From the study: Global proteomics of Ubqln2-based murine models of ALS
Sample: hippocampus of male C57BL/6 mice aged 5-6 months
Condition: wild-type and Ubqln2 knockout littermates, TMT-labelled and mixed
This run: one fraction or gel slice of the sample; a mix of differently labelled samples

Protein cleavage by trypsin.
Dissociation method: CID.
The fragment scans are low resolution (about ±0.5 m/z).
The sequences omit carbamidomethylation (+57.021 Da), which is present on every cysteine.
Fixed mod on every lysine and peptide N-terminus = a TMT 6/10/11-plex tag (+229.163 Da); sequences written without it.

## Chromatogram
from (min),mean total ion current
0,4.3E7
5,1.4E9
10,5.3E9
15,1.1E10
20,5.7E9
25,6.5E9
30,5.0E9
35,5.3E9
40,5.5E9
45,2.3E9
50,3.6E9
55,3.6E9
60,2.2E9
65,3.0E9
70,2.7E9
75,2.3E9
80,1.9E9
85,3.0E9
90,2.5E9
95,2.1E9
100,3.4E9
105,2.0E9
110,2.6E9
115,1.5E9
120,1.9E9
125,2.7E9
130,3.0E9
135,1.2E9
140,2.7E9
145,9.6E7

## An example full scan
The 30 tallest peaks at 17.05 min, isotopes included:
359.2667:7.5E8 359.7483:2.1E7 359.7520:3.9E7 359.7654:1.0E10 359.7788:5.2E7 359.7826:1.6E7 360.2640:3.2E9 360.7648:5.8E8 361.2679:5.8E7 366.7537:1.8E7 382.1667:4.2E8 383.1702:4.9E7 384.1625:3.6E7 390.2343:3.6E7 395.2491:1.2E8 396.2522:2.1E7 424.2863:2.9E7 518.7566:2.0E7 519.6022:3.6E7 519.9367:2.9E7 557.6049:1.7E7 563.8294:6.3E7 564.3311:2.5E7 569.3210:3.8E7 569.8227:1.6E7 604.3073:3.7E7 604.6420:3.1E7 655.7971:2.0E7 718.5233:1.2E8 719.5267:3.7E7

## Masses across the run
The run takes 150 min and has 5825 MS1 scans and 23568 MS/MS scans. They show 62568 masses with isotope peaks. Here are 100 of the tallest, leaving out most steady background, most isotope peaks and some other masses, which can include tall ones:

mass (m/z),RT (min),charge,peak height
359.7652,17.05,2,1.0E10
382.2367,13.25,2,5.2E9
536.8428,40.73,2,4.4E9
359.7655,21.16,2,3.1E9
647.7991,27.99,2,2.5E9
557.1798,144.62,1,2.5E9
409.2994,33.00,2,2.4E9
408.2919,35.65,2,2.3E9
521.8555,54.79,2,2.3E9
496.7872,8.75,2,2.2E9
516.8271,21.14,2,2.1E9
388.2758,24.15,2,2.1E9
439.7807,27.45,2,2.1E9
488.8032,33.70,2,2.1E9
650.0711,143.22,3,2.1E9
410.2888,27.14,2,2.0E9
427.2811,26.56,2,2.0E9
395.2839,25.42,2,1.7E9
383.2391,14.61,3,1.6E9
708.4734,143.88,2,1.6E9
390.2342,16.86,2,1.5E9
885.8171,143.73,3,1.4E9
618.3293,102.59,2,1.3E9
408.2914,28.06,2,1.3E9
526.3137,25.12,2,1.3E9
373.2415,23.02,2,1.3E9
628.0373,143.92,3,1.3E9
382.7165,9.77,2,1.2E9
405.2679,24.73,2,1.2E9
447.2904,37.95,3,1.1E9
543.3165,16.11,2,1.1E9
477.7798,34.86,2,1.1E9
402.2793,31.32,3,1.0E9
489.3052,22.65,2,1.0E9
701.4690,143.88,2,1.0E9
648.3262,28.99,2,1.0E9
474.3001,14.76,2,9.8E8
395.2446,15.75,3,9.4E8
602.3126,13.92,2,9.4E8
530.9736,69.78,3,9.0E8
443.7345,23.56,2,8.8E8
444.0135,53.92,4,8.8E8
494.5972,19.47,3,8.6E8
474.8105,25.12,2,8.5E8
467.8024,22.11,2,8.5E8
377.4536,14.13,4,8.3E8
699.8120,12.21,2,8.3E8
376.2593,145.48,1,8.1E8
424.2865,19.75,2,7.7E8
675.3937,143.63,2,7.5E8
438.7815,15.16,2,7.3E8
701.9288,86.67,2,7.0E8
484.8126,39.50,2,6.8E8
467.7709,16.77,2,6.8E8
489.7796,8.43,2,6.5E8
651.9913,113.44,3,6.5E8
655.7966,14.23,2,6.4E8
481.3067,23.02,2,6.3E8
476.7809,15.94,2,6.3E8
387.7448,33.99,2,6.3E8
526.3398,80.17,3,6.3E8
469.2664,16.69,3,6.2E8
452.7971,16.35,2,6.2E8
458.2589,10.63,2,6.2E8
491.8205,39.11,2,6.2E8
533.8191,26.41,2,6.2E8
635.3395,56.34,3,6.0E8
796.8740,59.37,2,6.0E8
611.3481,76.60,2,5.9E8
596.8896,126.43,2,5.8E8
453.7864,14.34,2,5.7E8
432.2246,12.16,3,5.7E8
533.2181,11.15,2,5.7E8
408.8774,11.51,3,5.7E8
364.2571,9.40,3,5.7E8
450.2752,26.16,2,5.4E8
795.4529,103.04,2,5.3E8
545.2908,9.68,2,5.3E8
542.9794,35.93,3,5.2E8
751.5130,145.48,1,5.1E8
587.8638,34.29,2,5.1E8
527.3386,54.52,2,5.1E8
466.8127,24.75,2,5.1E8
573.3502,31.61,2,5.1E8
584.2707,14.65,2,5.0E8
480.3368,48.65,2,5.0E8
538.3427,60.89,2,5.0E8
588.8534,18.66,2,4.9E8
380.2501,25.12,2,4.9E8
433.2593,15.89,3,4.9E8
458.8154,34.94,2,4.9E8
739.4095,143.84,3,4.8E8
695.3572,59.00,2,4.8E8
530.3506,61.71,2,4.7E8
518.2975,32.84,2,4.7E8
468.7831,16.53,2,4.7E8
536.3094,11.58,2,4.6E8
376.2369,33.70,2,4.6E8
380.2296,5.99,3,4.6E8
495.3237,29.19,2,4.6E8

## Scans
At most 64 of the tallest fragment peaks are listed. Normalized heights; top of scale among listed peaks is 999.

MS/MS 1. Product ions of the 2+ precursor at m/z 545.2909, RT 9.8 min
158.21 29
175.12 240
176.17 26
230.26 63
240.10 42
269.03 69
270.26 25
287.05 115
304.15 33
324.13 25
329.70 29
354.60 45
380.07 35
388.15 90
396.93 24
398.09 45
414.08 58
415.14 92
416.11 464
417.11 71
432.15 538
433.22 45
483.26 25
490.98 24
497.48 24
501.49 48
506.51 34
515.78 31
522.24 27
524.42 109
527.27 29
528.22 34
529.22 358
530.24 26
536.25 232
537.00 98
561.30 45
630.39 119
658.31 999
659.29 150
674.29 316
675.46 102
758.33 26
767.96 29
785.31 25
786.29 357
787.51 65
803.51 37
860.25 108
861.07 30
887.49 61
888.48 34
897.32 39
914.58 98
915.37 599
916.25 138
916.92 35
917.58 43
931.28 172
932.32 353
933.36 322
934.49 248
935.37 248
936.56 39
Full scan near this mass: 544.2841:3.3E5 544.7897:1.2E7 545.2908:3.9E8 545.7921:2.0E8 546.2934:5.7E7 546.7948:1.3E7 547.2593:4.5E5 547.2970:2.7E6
Best match: GEIEQER 95%
Source protein: Plasma membrane calcium-transporting ATPase 2 (Atp2b2, Q9R0K7) (or a close relative)
Identified fragments:
mz,ion
175.12,y1
287.05,b1 or y2-NH3
304.15,y2
388.15,a2
398.09,b2-H2O
414.08,y3-H2O
415.14,y3-NH3
416.11,b2
417.11,b2 M+1
432.15,y3
433.22,y3 M+1
529.22,b3
530.24,b3 M+1
536.25,precursor-H2O 2+
561.30,y4
658.31,b4
659.29,b4 M+1
674.29,y5
675.46,y5 M+1
758.33,a5
785.31,y6-H2O
786.29,b5
897.32,b6-H2O
915.37,b6
916.25,b6 M+1

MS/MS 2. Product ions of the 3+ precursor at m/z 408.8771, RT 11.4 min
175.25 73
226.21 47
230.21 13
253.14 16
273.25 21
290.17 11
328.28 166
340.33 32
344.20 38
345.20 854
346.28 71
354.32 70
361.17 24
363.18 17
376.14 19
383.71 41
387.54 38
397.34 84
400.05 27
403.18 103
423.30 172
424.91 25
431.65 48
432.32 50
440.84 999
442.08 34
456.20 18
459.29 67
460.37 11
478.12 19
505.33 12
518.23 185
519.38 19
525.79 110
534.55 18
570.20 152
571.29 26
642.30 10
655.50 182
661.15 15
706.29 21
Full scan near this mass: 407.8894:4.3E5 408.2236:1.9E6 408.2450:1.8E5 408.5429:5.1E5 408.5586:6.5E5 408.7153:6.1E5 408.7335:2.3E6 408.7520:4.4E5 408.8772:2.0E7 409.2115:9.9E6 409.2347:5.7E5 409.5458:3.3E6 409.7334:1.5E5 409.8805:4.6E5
Best match: DPQHDLDR 99%
Source protein: Cytochrome b-c1 complex subunit Rieske, mitochondrial (Uqcrfs1, Q9CR68) (or a close relative)
Identified fragments:
mz,ion
175.25,y1
328.28,y5 2+
345.20,b1
354.32,b4 2+
403.18,y3
440.84,y7 2+
518.23,y4
519.38,y4 M+1
525.79,b7 2+
570.20,b3
571.29,b3 M+1
655.50,y5

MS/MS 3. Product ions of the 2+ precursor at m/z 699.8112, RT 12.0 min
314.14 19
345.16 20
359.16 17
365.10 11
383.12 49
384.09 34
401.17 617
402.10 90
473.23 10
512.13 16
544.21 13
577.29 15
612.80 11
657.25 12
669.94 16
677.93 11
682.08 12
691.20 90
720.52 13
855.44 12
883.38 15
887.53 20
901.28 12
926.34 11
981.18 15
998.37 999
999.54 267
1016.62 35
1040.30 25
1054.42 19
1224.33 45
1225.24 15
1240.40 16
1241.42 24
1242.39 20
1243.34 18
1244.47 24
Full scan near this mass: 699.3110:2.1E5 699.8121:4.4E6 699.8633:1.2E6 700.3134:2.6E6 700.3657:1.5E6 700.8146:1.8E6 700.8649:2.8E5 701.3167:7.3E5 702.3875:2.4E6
Best match: ESNCYDPER 98%
Source protein: Clathrin heavy chain 1 (Cltc, Q68FD5)
Identified fragments:
mz,ion
383.12,y3-H2O
401.17,y3
402.10,y3 M+1
883.38,b5
998.37,b6
999.54,b6 M+1
1040.30,y8
1224.33,b8
1225.24,b8 M+1

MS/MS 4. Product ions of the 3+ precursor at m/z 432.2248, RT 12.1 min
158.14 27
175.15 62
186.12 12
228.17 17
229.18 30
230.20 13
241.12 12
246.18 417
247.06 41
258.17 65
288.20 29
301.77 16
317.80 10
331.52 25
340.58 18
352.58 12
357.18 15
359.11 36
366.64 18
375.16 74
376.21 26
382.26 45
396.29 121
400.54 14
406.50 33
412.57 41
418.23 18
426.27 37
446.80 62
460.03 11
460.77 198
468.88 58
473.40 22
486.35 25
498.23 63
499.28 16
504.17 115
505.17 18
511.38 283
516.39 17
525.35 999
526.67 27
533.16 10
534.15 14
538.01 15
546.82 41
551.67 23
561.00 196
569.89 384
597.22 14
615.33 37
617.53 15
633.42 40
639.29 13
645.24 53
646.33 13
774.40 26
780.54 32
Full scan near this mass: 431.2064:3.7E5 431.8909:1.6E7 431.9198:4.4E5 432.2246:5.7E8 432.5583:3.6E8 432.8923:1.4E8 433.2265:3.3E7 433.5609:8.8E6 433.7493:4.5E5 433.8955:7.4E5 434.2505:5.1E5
Best match: ERFEEEAR 99%
Source protein: Neurofilament medium polypeptide (Nefm, P08553)
Identified fragments:
mz,ion
158.14,y1-NH3
175.15,y1
229.18,y2-NH3
246.18,y2
359.11,b1
375.16,y3
376.21,y3 M+1
396.29,b4 2+
460.77,b5 2+
468.88,y7 2+
504.17,y4
505.17,y4 M+1
525.35,b6 2+
561.00,b7 2+
633.42,y5
780.54,y6

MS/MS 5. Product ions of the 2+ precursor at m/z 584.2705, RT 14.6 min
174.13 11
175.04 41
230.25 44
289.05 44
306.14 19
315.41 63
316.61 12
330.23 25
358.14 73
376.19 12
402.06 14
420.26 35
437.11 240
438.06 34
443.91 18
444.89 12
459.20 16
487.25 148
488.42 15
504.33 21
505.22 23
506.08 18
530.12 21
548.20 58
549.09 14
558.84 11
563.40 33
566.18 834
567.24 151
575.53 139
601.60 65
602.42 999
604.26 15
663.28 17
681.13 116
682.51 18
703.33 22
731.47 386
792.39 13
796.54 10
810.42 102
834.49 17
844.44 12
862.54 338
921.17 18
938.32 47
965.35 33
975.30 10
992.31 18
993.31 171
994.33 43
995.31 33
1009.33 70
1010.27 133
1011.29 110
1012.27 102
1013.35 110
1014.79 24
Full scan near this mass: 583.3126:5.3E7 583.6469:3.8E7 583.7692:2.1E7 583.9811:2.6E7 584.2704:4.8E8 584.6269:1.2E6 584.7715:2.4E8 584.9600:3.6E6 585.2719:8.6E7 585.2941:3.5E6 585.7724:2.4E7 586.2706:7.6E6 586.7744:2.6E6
Best match: QEDEMMR 99%
Source protein: Actin-related protein 2/3 complex subunit 3 (Arpc3, Q9JM76)
Identified fragments:
mz,ion
175.04,y1
289.05,y2-NH3
330.23,a1
358.14,b1
420.26,y3-NH3
437.11,y3
438.06,y3 M+1
487.25,b2
488.42,b2 M+1
548.20,y4-H2O
566.18,y4
567.24,y4 M+1
575.53,precursor-H2O 2+
602.42,b3
681.13,y5
703.33,a4
731.47,b4
810.42,y6
862.54,b5
965.35,a6
993.31,b6
994.33,b6 M+1

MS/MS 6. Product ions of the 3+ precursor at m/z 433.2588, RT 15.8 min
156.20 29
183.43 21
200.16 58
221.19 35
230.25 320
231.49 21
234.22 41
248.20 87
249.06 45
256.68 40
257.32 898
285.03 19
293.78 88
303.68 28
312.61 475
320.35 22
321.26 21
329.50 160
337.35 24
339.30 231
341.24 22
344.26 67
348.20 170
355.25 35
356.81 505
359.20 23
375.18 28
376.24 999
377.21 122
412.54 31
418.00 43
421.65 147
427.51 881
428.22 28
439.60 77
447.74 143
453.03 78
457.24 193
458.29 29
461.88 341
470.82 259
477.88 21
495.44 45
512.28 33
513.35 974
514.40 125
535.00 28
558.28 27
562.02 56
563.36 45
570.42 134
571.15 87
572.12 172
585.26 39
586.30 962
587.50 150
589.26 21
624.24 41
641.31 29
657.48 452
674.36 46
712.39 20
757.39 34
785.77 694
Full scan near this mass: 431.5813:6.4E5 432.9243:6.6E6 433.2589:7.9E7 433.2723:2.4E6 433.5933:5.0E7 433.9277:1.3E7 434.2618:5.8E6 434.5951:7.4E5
Best match: NLEAQHK 99%
Source protein: Septin-7 (Septin7, O55131)
Identified fragments:
mz,ion
257.32,y2 2+
293.78,b3 2+
329.50,b4 2+
344.26,b1
348.20,y4-NH3 2+ or y4-H2O 2+
356.81,y4 2+
359.20,y1-NH3
376.24,y1
377.21,y1 M+1
421.65,y5 2+
427.51,precursor-H2O 3+
457.24,b2
458.29,b2 M+1
461.88,b6 2+
477.88,y6 2+
513.35,y2
514.40,y2 M+1
586.30,b3
587.50,b3 M+1
641.31,y3
657.48,b4
712.39,y4

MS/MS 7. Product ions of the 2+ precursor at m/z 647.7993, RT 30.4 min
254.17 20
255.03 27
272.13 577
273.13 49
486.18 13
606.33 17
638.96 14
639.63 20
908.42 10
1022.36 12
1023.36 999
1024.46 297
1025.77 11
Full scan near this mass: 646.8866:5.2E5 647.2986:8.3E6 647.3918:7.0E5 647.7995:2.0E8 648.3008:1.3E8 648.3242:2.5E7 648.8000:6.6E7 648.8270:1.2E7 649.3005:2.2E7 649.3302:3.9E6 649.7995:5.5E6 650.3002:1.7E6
Best match: NMMAACDPR 90%
Source protein: Tubulin beta-4A chain (Tubb4a, Q9D6F9) (or a close relative)
Identified fragments:
mz,ion
254.17,y2-H2O
255.03,y2-NH3
272.13,y2
606.33,b3
639.63,precursor-NH3 2+
908.42,b6
1023.36,b7
1024.46,b7 M+1

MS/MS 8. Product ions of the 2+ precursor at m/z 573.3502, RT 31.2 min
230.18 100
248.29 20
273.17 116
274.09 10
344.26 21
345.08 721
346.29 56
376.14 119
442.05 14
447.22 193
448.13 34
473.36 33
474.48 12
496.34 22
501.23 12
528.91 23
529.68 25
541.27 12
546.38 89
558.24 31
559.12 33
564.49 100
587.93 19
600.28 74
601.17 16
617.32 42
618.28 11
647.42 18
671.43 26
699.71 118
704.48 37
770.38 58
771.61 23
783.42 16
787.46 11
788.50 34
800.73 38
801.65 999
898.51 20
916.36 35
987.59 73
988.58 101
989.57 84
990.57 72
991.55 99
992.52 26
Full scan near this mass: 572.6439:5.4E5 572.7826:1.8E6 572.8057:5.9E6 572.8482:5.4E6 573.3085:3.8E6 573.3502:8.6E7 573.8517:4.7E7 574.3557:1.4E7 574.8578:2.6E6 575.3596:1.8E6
Best match: DPSAVAK 99%
Source protein: Glucose-6-phosphate isomerase (Gpi, P06745)
Identified fragments:
mz,ion
345.08,b1
376.14,y1
447.22,y2
448.13,y2 M+1
546.38,y3
564.49,precursor-H2O 2+
600.28,b4
601.17,b4 M+1
617.32,y4
618.28,y4 M+1
671.43,a5
704.48,y5
770.38,b6
801.65,y6

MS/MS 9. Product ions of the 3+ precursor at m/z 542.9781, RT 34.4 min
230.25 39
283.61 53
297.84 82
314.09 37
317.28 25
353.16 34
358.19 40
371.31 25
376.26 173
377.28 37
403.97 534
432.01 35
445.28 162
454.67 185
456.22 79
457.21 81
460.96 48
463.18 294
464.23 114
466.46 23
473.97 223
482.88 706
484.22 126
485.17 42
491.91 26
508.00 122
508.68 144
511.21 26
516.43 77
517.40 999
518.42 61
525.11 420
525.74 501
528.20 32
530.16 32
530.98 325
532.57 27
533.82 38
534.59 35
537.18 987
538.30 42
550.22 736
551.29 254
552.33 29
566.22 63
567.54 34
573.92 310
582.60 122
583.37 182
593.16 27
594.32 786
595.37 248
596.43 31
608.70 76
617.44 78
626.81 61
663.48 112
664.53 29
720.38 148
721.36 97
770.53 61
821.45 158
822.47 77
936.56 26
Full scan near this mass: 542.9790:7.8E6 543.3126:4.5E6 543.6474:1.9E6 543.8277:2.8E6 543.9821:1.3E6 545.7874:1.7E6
Best match: QVHPDTGISSK 99%
Source protein: H2B.U histone 2 (H2bu2, Q9D2U9) (or a close relative)
Identified fragments:
mz,ion
297.84,b3 2+
376.26,y1
377.28,y1 M+1
403.97,b5 2+
445.28,y2-H2O or b6-H2O 2+
454.67,b6 2+
457.21,b2
463.18,y2
464.23,y2 M+1
482.88,b7 2+
517.40,y8 2+
537.18,precursor-H2O 3+
550.22,y3
551.29,y3 M+1
566.22,a3
573.92,b9-H2O 2+
582.60,b9 2+
594.32,b3
595.37,b3 M+1
663.48,y4
664.53,y4 M+1
720.38,y5
821.45,y6
822.47,y6 M+1
936.56,y7

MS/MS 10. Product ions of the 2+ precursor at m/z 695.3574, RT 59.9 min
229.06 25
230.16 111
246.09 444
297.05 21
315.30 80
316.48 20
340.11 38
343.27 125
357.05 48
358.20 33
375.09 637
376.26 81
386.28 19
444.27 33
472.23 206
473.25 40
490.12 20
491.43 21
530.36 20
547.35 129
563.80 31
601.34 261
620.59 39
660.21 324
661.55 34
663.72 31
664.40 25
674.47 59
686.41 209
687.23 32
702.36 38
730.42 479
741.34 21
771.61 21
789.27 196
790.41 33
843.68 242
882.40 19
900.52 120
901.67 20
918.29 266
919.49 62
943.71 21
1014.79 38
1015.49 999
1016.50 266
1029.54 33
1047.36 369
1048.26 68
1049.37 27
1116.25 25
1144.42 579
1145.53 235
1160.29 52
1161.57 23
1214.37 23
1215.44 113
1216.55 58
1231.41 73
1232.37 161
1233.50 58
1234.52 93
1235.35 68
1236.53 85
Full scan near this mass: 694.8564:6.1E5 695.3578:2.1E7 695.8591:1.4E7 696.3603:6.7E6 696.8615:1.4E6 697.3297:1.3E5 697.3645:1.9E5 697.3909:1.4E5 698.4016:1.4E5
Best match: IEEELGDEAR 99%
Source protein: Gamma-enolase (Eno2, P17183)
Identified fragments:
mz,ion
229.06,y2-NH3
246.09,y2
315.30,a1
343.27,b1
357.05,y3-H2O
375.09,y3
376.26,y3 M+1
444.27,a2
472.23,b2
490.12,y4
547.35,y5
601.34,b3
660.21,y6
686.41,precursor-H2O 2+
702.36,a4
730.42,b4
789.27,y7
790.41,y7 M+1
882.40,b6-H2O
900.52,b6
901.67,b6 M+1
918.29,y8
919.49,y8 M+1
1015.49,b7
1016.50,b7 M+1
1047.36,y9
1048.26,y9 M+1
1144.42,b8
1145.53,b8 M+1
1215.44,b9
1216.55,b9 M+1

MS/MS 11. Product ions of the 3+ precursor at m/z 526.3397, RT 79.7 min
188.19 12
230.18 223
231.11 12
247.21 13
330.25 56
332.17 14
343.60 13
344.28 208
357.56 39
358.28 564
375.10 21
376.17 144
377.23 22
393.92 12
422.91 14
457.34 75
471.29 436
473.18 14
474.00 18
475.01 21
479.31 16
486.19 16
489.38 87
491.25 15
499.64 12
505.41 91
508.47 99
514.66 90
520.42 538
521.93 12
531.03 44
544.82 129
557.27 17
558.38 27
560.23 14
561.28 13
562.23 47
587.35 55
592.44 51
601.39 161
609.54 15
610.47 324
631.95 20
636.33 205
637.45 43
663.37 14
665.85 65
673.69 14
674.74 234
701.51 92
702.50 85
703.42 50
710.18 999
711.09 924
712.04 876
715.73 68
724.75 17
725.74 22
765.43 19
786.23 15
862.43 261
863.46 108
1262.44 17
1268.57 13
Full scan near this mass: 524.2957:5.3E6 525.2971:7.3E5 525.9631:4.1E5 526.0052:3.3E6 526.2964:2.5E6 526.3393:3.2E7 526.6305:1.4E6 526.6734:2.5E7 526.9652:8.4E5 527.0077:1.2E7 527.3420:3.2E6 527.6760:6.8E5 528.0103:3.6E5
Best match: QKPEFLK 99%
Source protein: Glutathione S-transferase Mu 1 (Gstm1, P10649) (or a close relative)
Identified fragments:
mz,ion
330.25,a1
376.17,y1
377.23,y1 M+1
471.29,b4 2+ or y2-H2O
489.38,y2
520.42,precursor-H2O 3+
544.82,b5 2+
592.44,b6-H2O 2+
601.39,b6 2+ or y6-H2O 2+
610.47,y6 2+
636.33,y3
637.45,y3 M+1
765.43,y4
862.43,y5
863.46,y5 M+1

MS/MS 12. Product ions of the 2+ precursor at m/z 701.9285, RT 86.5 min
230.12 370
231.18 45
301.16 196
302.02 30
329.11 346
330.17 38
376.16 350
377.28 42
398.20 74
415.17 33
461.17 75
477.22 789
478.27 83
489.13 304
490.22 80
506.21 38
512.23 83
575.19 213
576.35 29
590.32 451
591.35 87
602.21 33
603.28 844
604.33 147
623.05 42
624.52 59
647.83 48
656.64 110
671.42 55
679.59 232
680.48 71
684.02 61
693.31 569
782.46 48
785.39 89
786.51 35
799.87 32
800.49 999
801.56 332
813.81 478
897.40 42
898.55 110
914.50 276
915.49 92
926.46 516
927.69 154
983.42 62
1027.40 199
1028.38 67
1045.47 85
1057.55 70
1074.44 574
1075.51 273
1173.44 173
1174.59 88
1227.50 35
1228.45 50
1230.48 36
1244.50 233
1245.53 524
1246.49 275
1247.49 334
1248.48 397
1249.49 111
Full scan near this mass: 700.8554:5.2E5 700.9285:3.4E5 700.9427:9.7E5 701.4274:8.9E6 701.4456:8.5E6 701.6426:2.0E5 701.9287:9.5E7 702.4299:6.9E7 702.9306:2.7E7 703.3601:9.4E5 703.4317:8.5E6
Best match: VCNPIITK 99%
Source protein: Heat shock cognate 71 kDa protein (Hspa8, P63017)
Identified fragments:
mz,ion
301.16,a1
329.11,b1
376.16,y1
377.28,y1 M+1
461.17,a2
477.22,y2
478.27,y2 M+1
489.13,b2
490.22,b2 M+1
575.19,a3
590.32,y3
591.35,y3 M+1
603.28,b3
604.33,b3 M+1
693.31,precursor-H2O 2+
782.46,y5-H2O
785.39,a5
800.49,y5
801.56,y5 M+1
897.40,y6-NH3
914.50,y6
915.49,y6 M+1
926.46,b6
1027.40,b7
1028.38,b7 M+1
1057.55,y7-NH3
1074.44,y7
1075.51,y7 M+1

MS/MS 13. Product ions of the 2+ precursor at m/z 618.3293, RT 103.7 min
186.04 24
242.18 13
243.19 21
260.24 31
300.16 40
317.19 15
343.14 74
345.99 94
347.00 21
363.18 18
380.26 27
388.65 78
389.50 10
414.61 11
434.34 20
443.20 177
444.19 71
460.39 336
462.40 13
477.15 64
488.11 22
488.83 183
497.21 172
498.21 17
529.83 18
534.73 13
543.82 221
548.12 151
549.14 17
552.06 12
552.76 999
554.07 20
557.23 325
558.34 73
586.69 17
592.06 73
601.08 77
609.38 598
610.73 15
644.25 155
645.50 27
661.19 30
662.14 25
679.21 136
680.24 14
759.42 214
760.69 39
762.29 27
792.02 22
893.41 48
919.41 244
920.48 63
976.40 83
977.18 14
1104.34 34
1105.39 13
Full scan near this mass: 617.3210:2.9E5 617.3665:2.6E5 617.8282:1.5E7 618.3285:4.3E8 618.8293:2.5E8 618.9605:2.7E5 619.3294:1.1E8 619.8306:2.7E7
Best match: ITISDCGQL 99%
Source protein: Peptidyl-prolyl cis-trans isomerase A (Ppia, P17742)
Identified fragments:
mz,ion
260.24,y2
300.16,y3-NH3
343.14,b1
444.19,b2
477.15,y4
557.23,b3
558.34,b3 M+1
592.06,y5
609.38,precursor-H2O 2+
644.25,b4
661.19,y6-H2O
679.21,y6
680.24,y6 M+1
759.42,b5
893.41,y8
919.41,b6
920.48,b6 M+1
976.40,b7
1104.34,b8
1105.39,b8 M+1

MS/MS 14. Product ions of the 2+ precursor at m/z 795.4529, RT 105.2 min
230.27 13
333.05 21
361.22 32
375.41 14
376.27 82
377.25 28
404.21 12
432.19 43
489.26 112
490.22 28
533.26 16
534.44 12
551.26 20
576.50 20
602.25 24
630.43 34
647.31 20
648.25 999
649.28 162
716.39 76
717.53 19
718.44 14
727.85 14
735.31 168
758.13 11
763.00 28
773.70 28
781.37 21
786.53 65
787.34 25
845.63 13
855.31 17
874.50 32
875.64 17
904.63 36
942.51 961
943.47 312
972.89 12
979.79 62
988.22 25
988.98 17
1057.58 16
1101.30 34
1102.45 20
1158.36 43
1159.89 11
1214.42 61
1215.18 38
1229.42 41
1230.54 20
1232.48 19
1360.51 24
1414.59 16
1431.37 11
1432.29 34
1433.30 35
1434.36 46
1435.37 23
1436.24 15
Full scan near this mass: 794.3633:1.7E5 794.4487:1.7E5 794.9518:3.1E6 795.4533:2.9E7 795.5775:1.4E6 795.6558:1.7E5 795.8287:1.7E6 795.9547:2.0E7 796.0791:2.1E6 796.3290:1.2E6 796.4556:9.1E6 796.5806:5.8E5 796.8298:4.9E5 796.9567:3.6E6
Best match: MATDPENIIK 99%
Source protein: Synaptophysin (Syp, Q62277)
Identified fragments:
mz,ion
333.05,a1
361.22,b1
376.27,y1
377.25,y1 M+1
432.19,b2
489.26,y2
490.22,y2 M+1
602.25,y3
630.43,b4-H2O
648.25,b4
649.28,b4 M+1
716.39,y4
717.53,y4 M+1
786.53,precursor-H2O 2+
874.50,b6
875.64,b6 M+1
942.51,y6
943.47,y6 M+1
988.22,b7
1101.30,b8
1102.45,b8 M+1
1214.42,b9
1229.42,y9
1230.54,y9 M+1

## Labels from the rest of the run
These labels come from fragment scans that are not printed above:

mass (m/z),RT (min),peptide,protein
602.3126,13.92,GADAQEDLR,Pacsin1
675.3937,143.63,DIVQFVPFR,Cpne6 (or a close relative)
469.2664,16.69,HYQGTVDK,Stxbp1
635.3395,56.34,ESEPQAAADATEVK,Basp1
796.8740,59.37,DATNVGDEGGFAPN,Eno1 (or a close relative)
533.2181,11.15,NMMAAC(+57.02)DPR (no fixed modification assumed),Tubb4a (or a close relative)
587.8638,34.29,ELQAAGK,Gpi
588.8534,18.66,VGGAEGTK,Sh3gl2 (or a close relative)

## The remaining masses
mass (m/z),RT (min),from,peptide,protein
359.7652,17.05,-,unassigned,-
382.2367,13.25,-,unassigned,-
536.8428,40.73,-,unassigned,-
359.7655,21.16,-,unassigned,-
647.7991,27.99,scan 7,NMMAACDPR,Tubb4a (or a close relative)
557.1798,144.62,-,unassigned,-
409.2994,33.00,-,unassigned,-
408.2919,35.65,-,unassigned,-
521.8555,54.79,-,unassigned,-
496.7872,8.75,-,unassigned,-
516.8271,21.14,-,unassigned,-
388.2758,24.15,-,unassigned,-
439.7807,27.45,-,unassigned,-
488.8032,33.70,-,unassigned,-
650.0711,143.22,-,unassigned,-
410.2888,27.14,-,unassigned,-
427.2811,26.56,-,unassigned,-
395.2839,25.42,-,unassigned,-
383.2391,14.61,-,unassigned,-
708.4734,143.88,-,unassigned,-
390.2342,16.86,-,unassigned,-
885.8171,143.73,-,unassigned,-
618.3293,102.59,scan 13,ITISDCGQL,Ppia
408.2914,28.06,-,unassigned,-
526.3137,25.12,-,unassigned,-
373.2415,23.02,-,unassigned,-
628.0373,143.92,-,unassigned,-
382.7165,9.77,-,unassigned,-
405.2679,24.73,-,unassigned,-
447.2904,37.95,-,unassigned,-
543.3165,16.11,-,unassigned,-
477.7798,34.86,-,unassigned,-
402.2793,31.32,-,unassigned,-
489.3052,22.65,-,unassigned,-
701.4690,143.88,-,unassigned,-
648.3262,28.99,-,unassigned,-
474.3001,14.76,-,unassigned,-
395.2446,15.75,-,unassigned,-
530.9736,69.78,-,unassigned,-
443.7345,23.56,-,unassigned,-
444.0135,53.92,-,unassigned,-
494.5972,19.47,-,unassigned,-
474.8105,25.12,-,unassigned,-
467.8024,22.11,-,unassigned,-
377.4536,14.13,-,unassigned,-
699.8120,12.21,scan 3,ESNCYDPER,Cltc
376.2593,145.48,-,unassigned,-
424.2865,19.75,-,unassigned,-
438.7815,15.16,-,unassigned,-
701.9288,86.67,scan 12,VCNPIITK,Hspa8
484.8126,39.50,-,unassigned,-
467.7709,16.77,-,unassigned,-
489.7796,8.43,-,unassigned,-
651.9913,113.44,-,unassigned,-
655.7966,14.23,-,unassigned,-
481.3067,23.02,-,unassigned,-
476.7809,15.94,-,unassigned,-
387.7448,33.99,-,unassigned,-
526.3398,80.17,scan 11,QKPEFLK,Gstm1 (or a close relative)
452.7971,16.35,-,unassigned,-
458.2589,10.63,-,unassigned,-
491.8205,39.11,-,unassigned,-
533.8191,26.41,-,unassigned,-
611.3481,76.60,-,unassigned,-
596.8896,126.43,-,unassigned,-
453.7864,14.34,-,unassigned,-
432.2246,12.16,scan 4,ERFEEEAR,Nefm
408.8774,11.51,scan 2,DPQHDLDR,Uqcrfs1 (or a close relative)
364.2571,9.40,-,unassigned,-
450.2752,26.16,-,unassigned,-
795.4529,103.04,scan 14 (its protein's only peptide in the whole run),MATDPENIIK,Syp (rests on one peptide)
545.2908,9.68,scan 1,GEIEQER,Atp2b2 (or a close relative)
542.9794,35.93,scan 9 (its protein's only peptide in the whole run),QVHPDTGISSK,H2bu2 (or a close relative) (rests on one peptide)
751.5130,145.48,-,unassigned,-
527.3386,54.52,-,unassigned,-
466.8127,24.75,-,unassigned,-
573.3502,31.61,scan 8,DPSAVAK,Gpi
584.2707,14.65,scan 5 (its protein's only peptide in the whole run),QEDEMMR,Arpc3 (rests on one peptide)
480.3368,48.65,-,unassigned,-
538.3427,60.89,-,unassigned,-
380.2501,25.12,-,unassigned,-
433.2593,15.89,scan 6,NLEAQHK,Septin7
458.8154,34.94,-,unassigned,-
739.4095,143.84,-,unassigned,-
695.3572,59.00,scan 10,IEEELGDEAR,Eno2
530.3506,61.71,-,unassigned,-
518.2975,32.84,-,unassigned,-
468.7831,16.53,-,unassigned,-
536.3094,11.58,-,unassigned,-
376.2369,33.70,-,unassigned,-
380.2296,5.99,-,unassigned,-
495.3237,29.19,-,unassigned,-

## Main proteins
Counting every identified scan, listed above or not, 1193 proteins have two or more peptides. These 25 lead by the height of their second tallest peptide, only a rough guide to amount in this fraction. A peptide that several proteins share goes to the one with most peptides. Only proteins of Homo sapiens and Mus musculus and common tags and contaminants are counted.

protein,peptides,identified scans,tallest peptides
"Glucose-6-phosphate isomerase (Gpi, P06745)",4,14,5.1E8 5.1E8 2.9E8
"Neurofilament medium polypeptide (Nefm, P08553)",9,14,5.7E8 4.1E8 1.1E8
"Protein kinase C and casein kinase substrate in neurons protein 1 (Pacsin1, Q61644)",4,10,9.4E8 4.1E8 4.3E7
"Plasma membrane calcium-transporting ATPase 2 (Atp2b2, Q9R0K7)",7,9,5.3E8 3.8E8 1.6E8
"ATP synthase F(1) complex subunit alpha, mitochondrial (Atp5f1a, Q03265)",10,23,4.0E8 3.5E8 1.7E8
"Guanine nucleotide-binding protein G(I)/G(S)/G(T) subunit beta-1 (Gnb1, P62874)",5,9,3.1E8 3.0E8 3.5E7
"L-lactate dehydrogenase B chain (Ldhb, P16125)",4,9,4.5E8 3.0E8 2.3E8
"ATP-dependent 6-phosphofructokinase, muscle type (Pfkm, P47857)",3,3,3.0E8 3.0E8 1.4E7
"Tubulin beta-4A chain (Tubb4a, Q9D6F9) (or a close relative)",9,22,2.5E9 2.9E8 8.5E7
"Heat shock cognate 71 kDa protein (Hspa8, P63017)",6,15,7.0E8 2.9E8 2.2E8
"Heat shock protein HSP 90-beta (Hsp90ab1, P11499)",7,19,3.2E8 2.5E8 4.2E7
"Triosephosphate isomerase (Tpi1, P17751)",6,12,3.4E8 2.5E8 1.9E8
"Malate dehydrogenase, mitochondrial (Mdh2, P08249)",3,8,3.5E8 2.5E8 1.7E7
"2',3'-cyclic-nucleotide 3'-phosphodiesterase (Cnp, P16330)",4,6,3.0E8 2.5E8 3.3E6
"Septin-7 (Septin7, O55131)",8,9,4.9E8 2.3E8 1.3E7
"Glial fibrillary acidic protein (Gfap, P03995)",6,9,2.6E8 2.2E8 1.9E7
"Sodium/potassium-transporting ATPase subunit beta-1 (Atp1b1, P14094)",3,6,3.7E8 2.2E8 8.0E6
"Clathrin heavy chain 1 (Cltc, Q68FD5)",5,7,8.3E8 2.1E8 2.0E8
"Spectrin alpha chain, non-erythrocytic 1 (Sptan1, P16546)",21,37,2.7E8 2.0E8 1.6E8
"Dihydropyrimidinase-related protein 1 (Crmp1, P97427)",3,7,4.2E8 1.9E8 2.5E6
"Microtubule-associated protein 1A (Map1a, Q9QYR6)",15,20,2.4E8 1.8E8 1.3E8
"Neural cell adhesion molecule 1 (Ncam1, P13595)",5,9,2.9E8 1.8E8 2.7E7
"Hexokinase-1 (Hk1, P17710)",3,7,2.3E8 1.7E8 1.7E8
"AP-2 complex subunit alpha-1 (Ap2a1, P17426)",4,6,1.9E8 1.7E8 2.6E7
"Spectrin beta chain (Sptbn2, Q68FG2)",10,11,1.6E8 1.5E8 1.4E8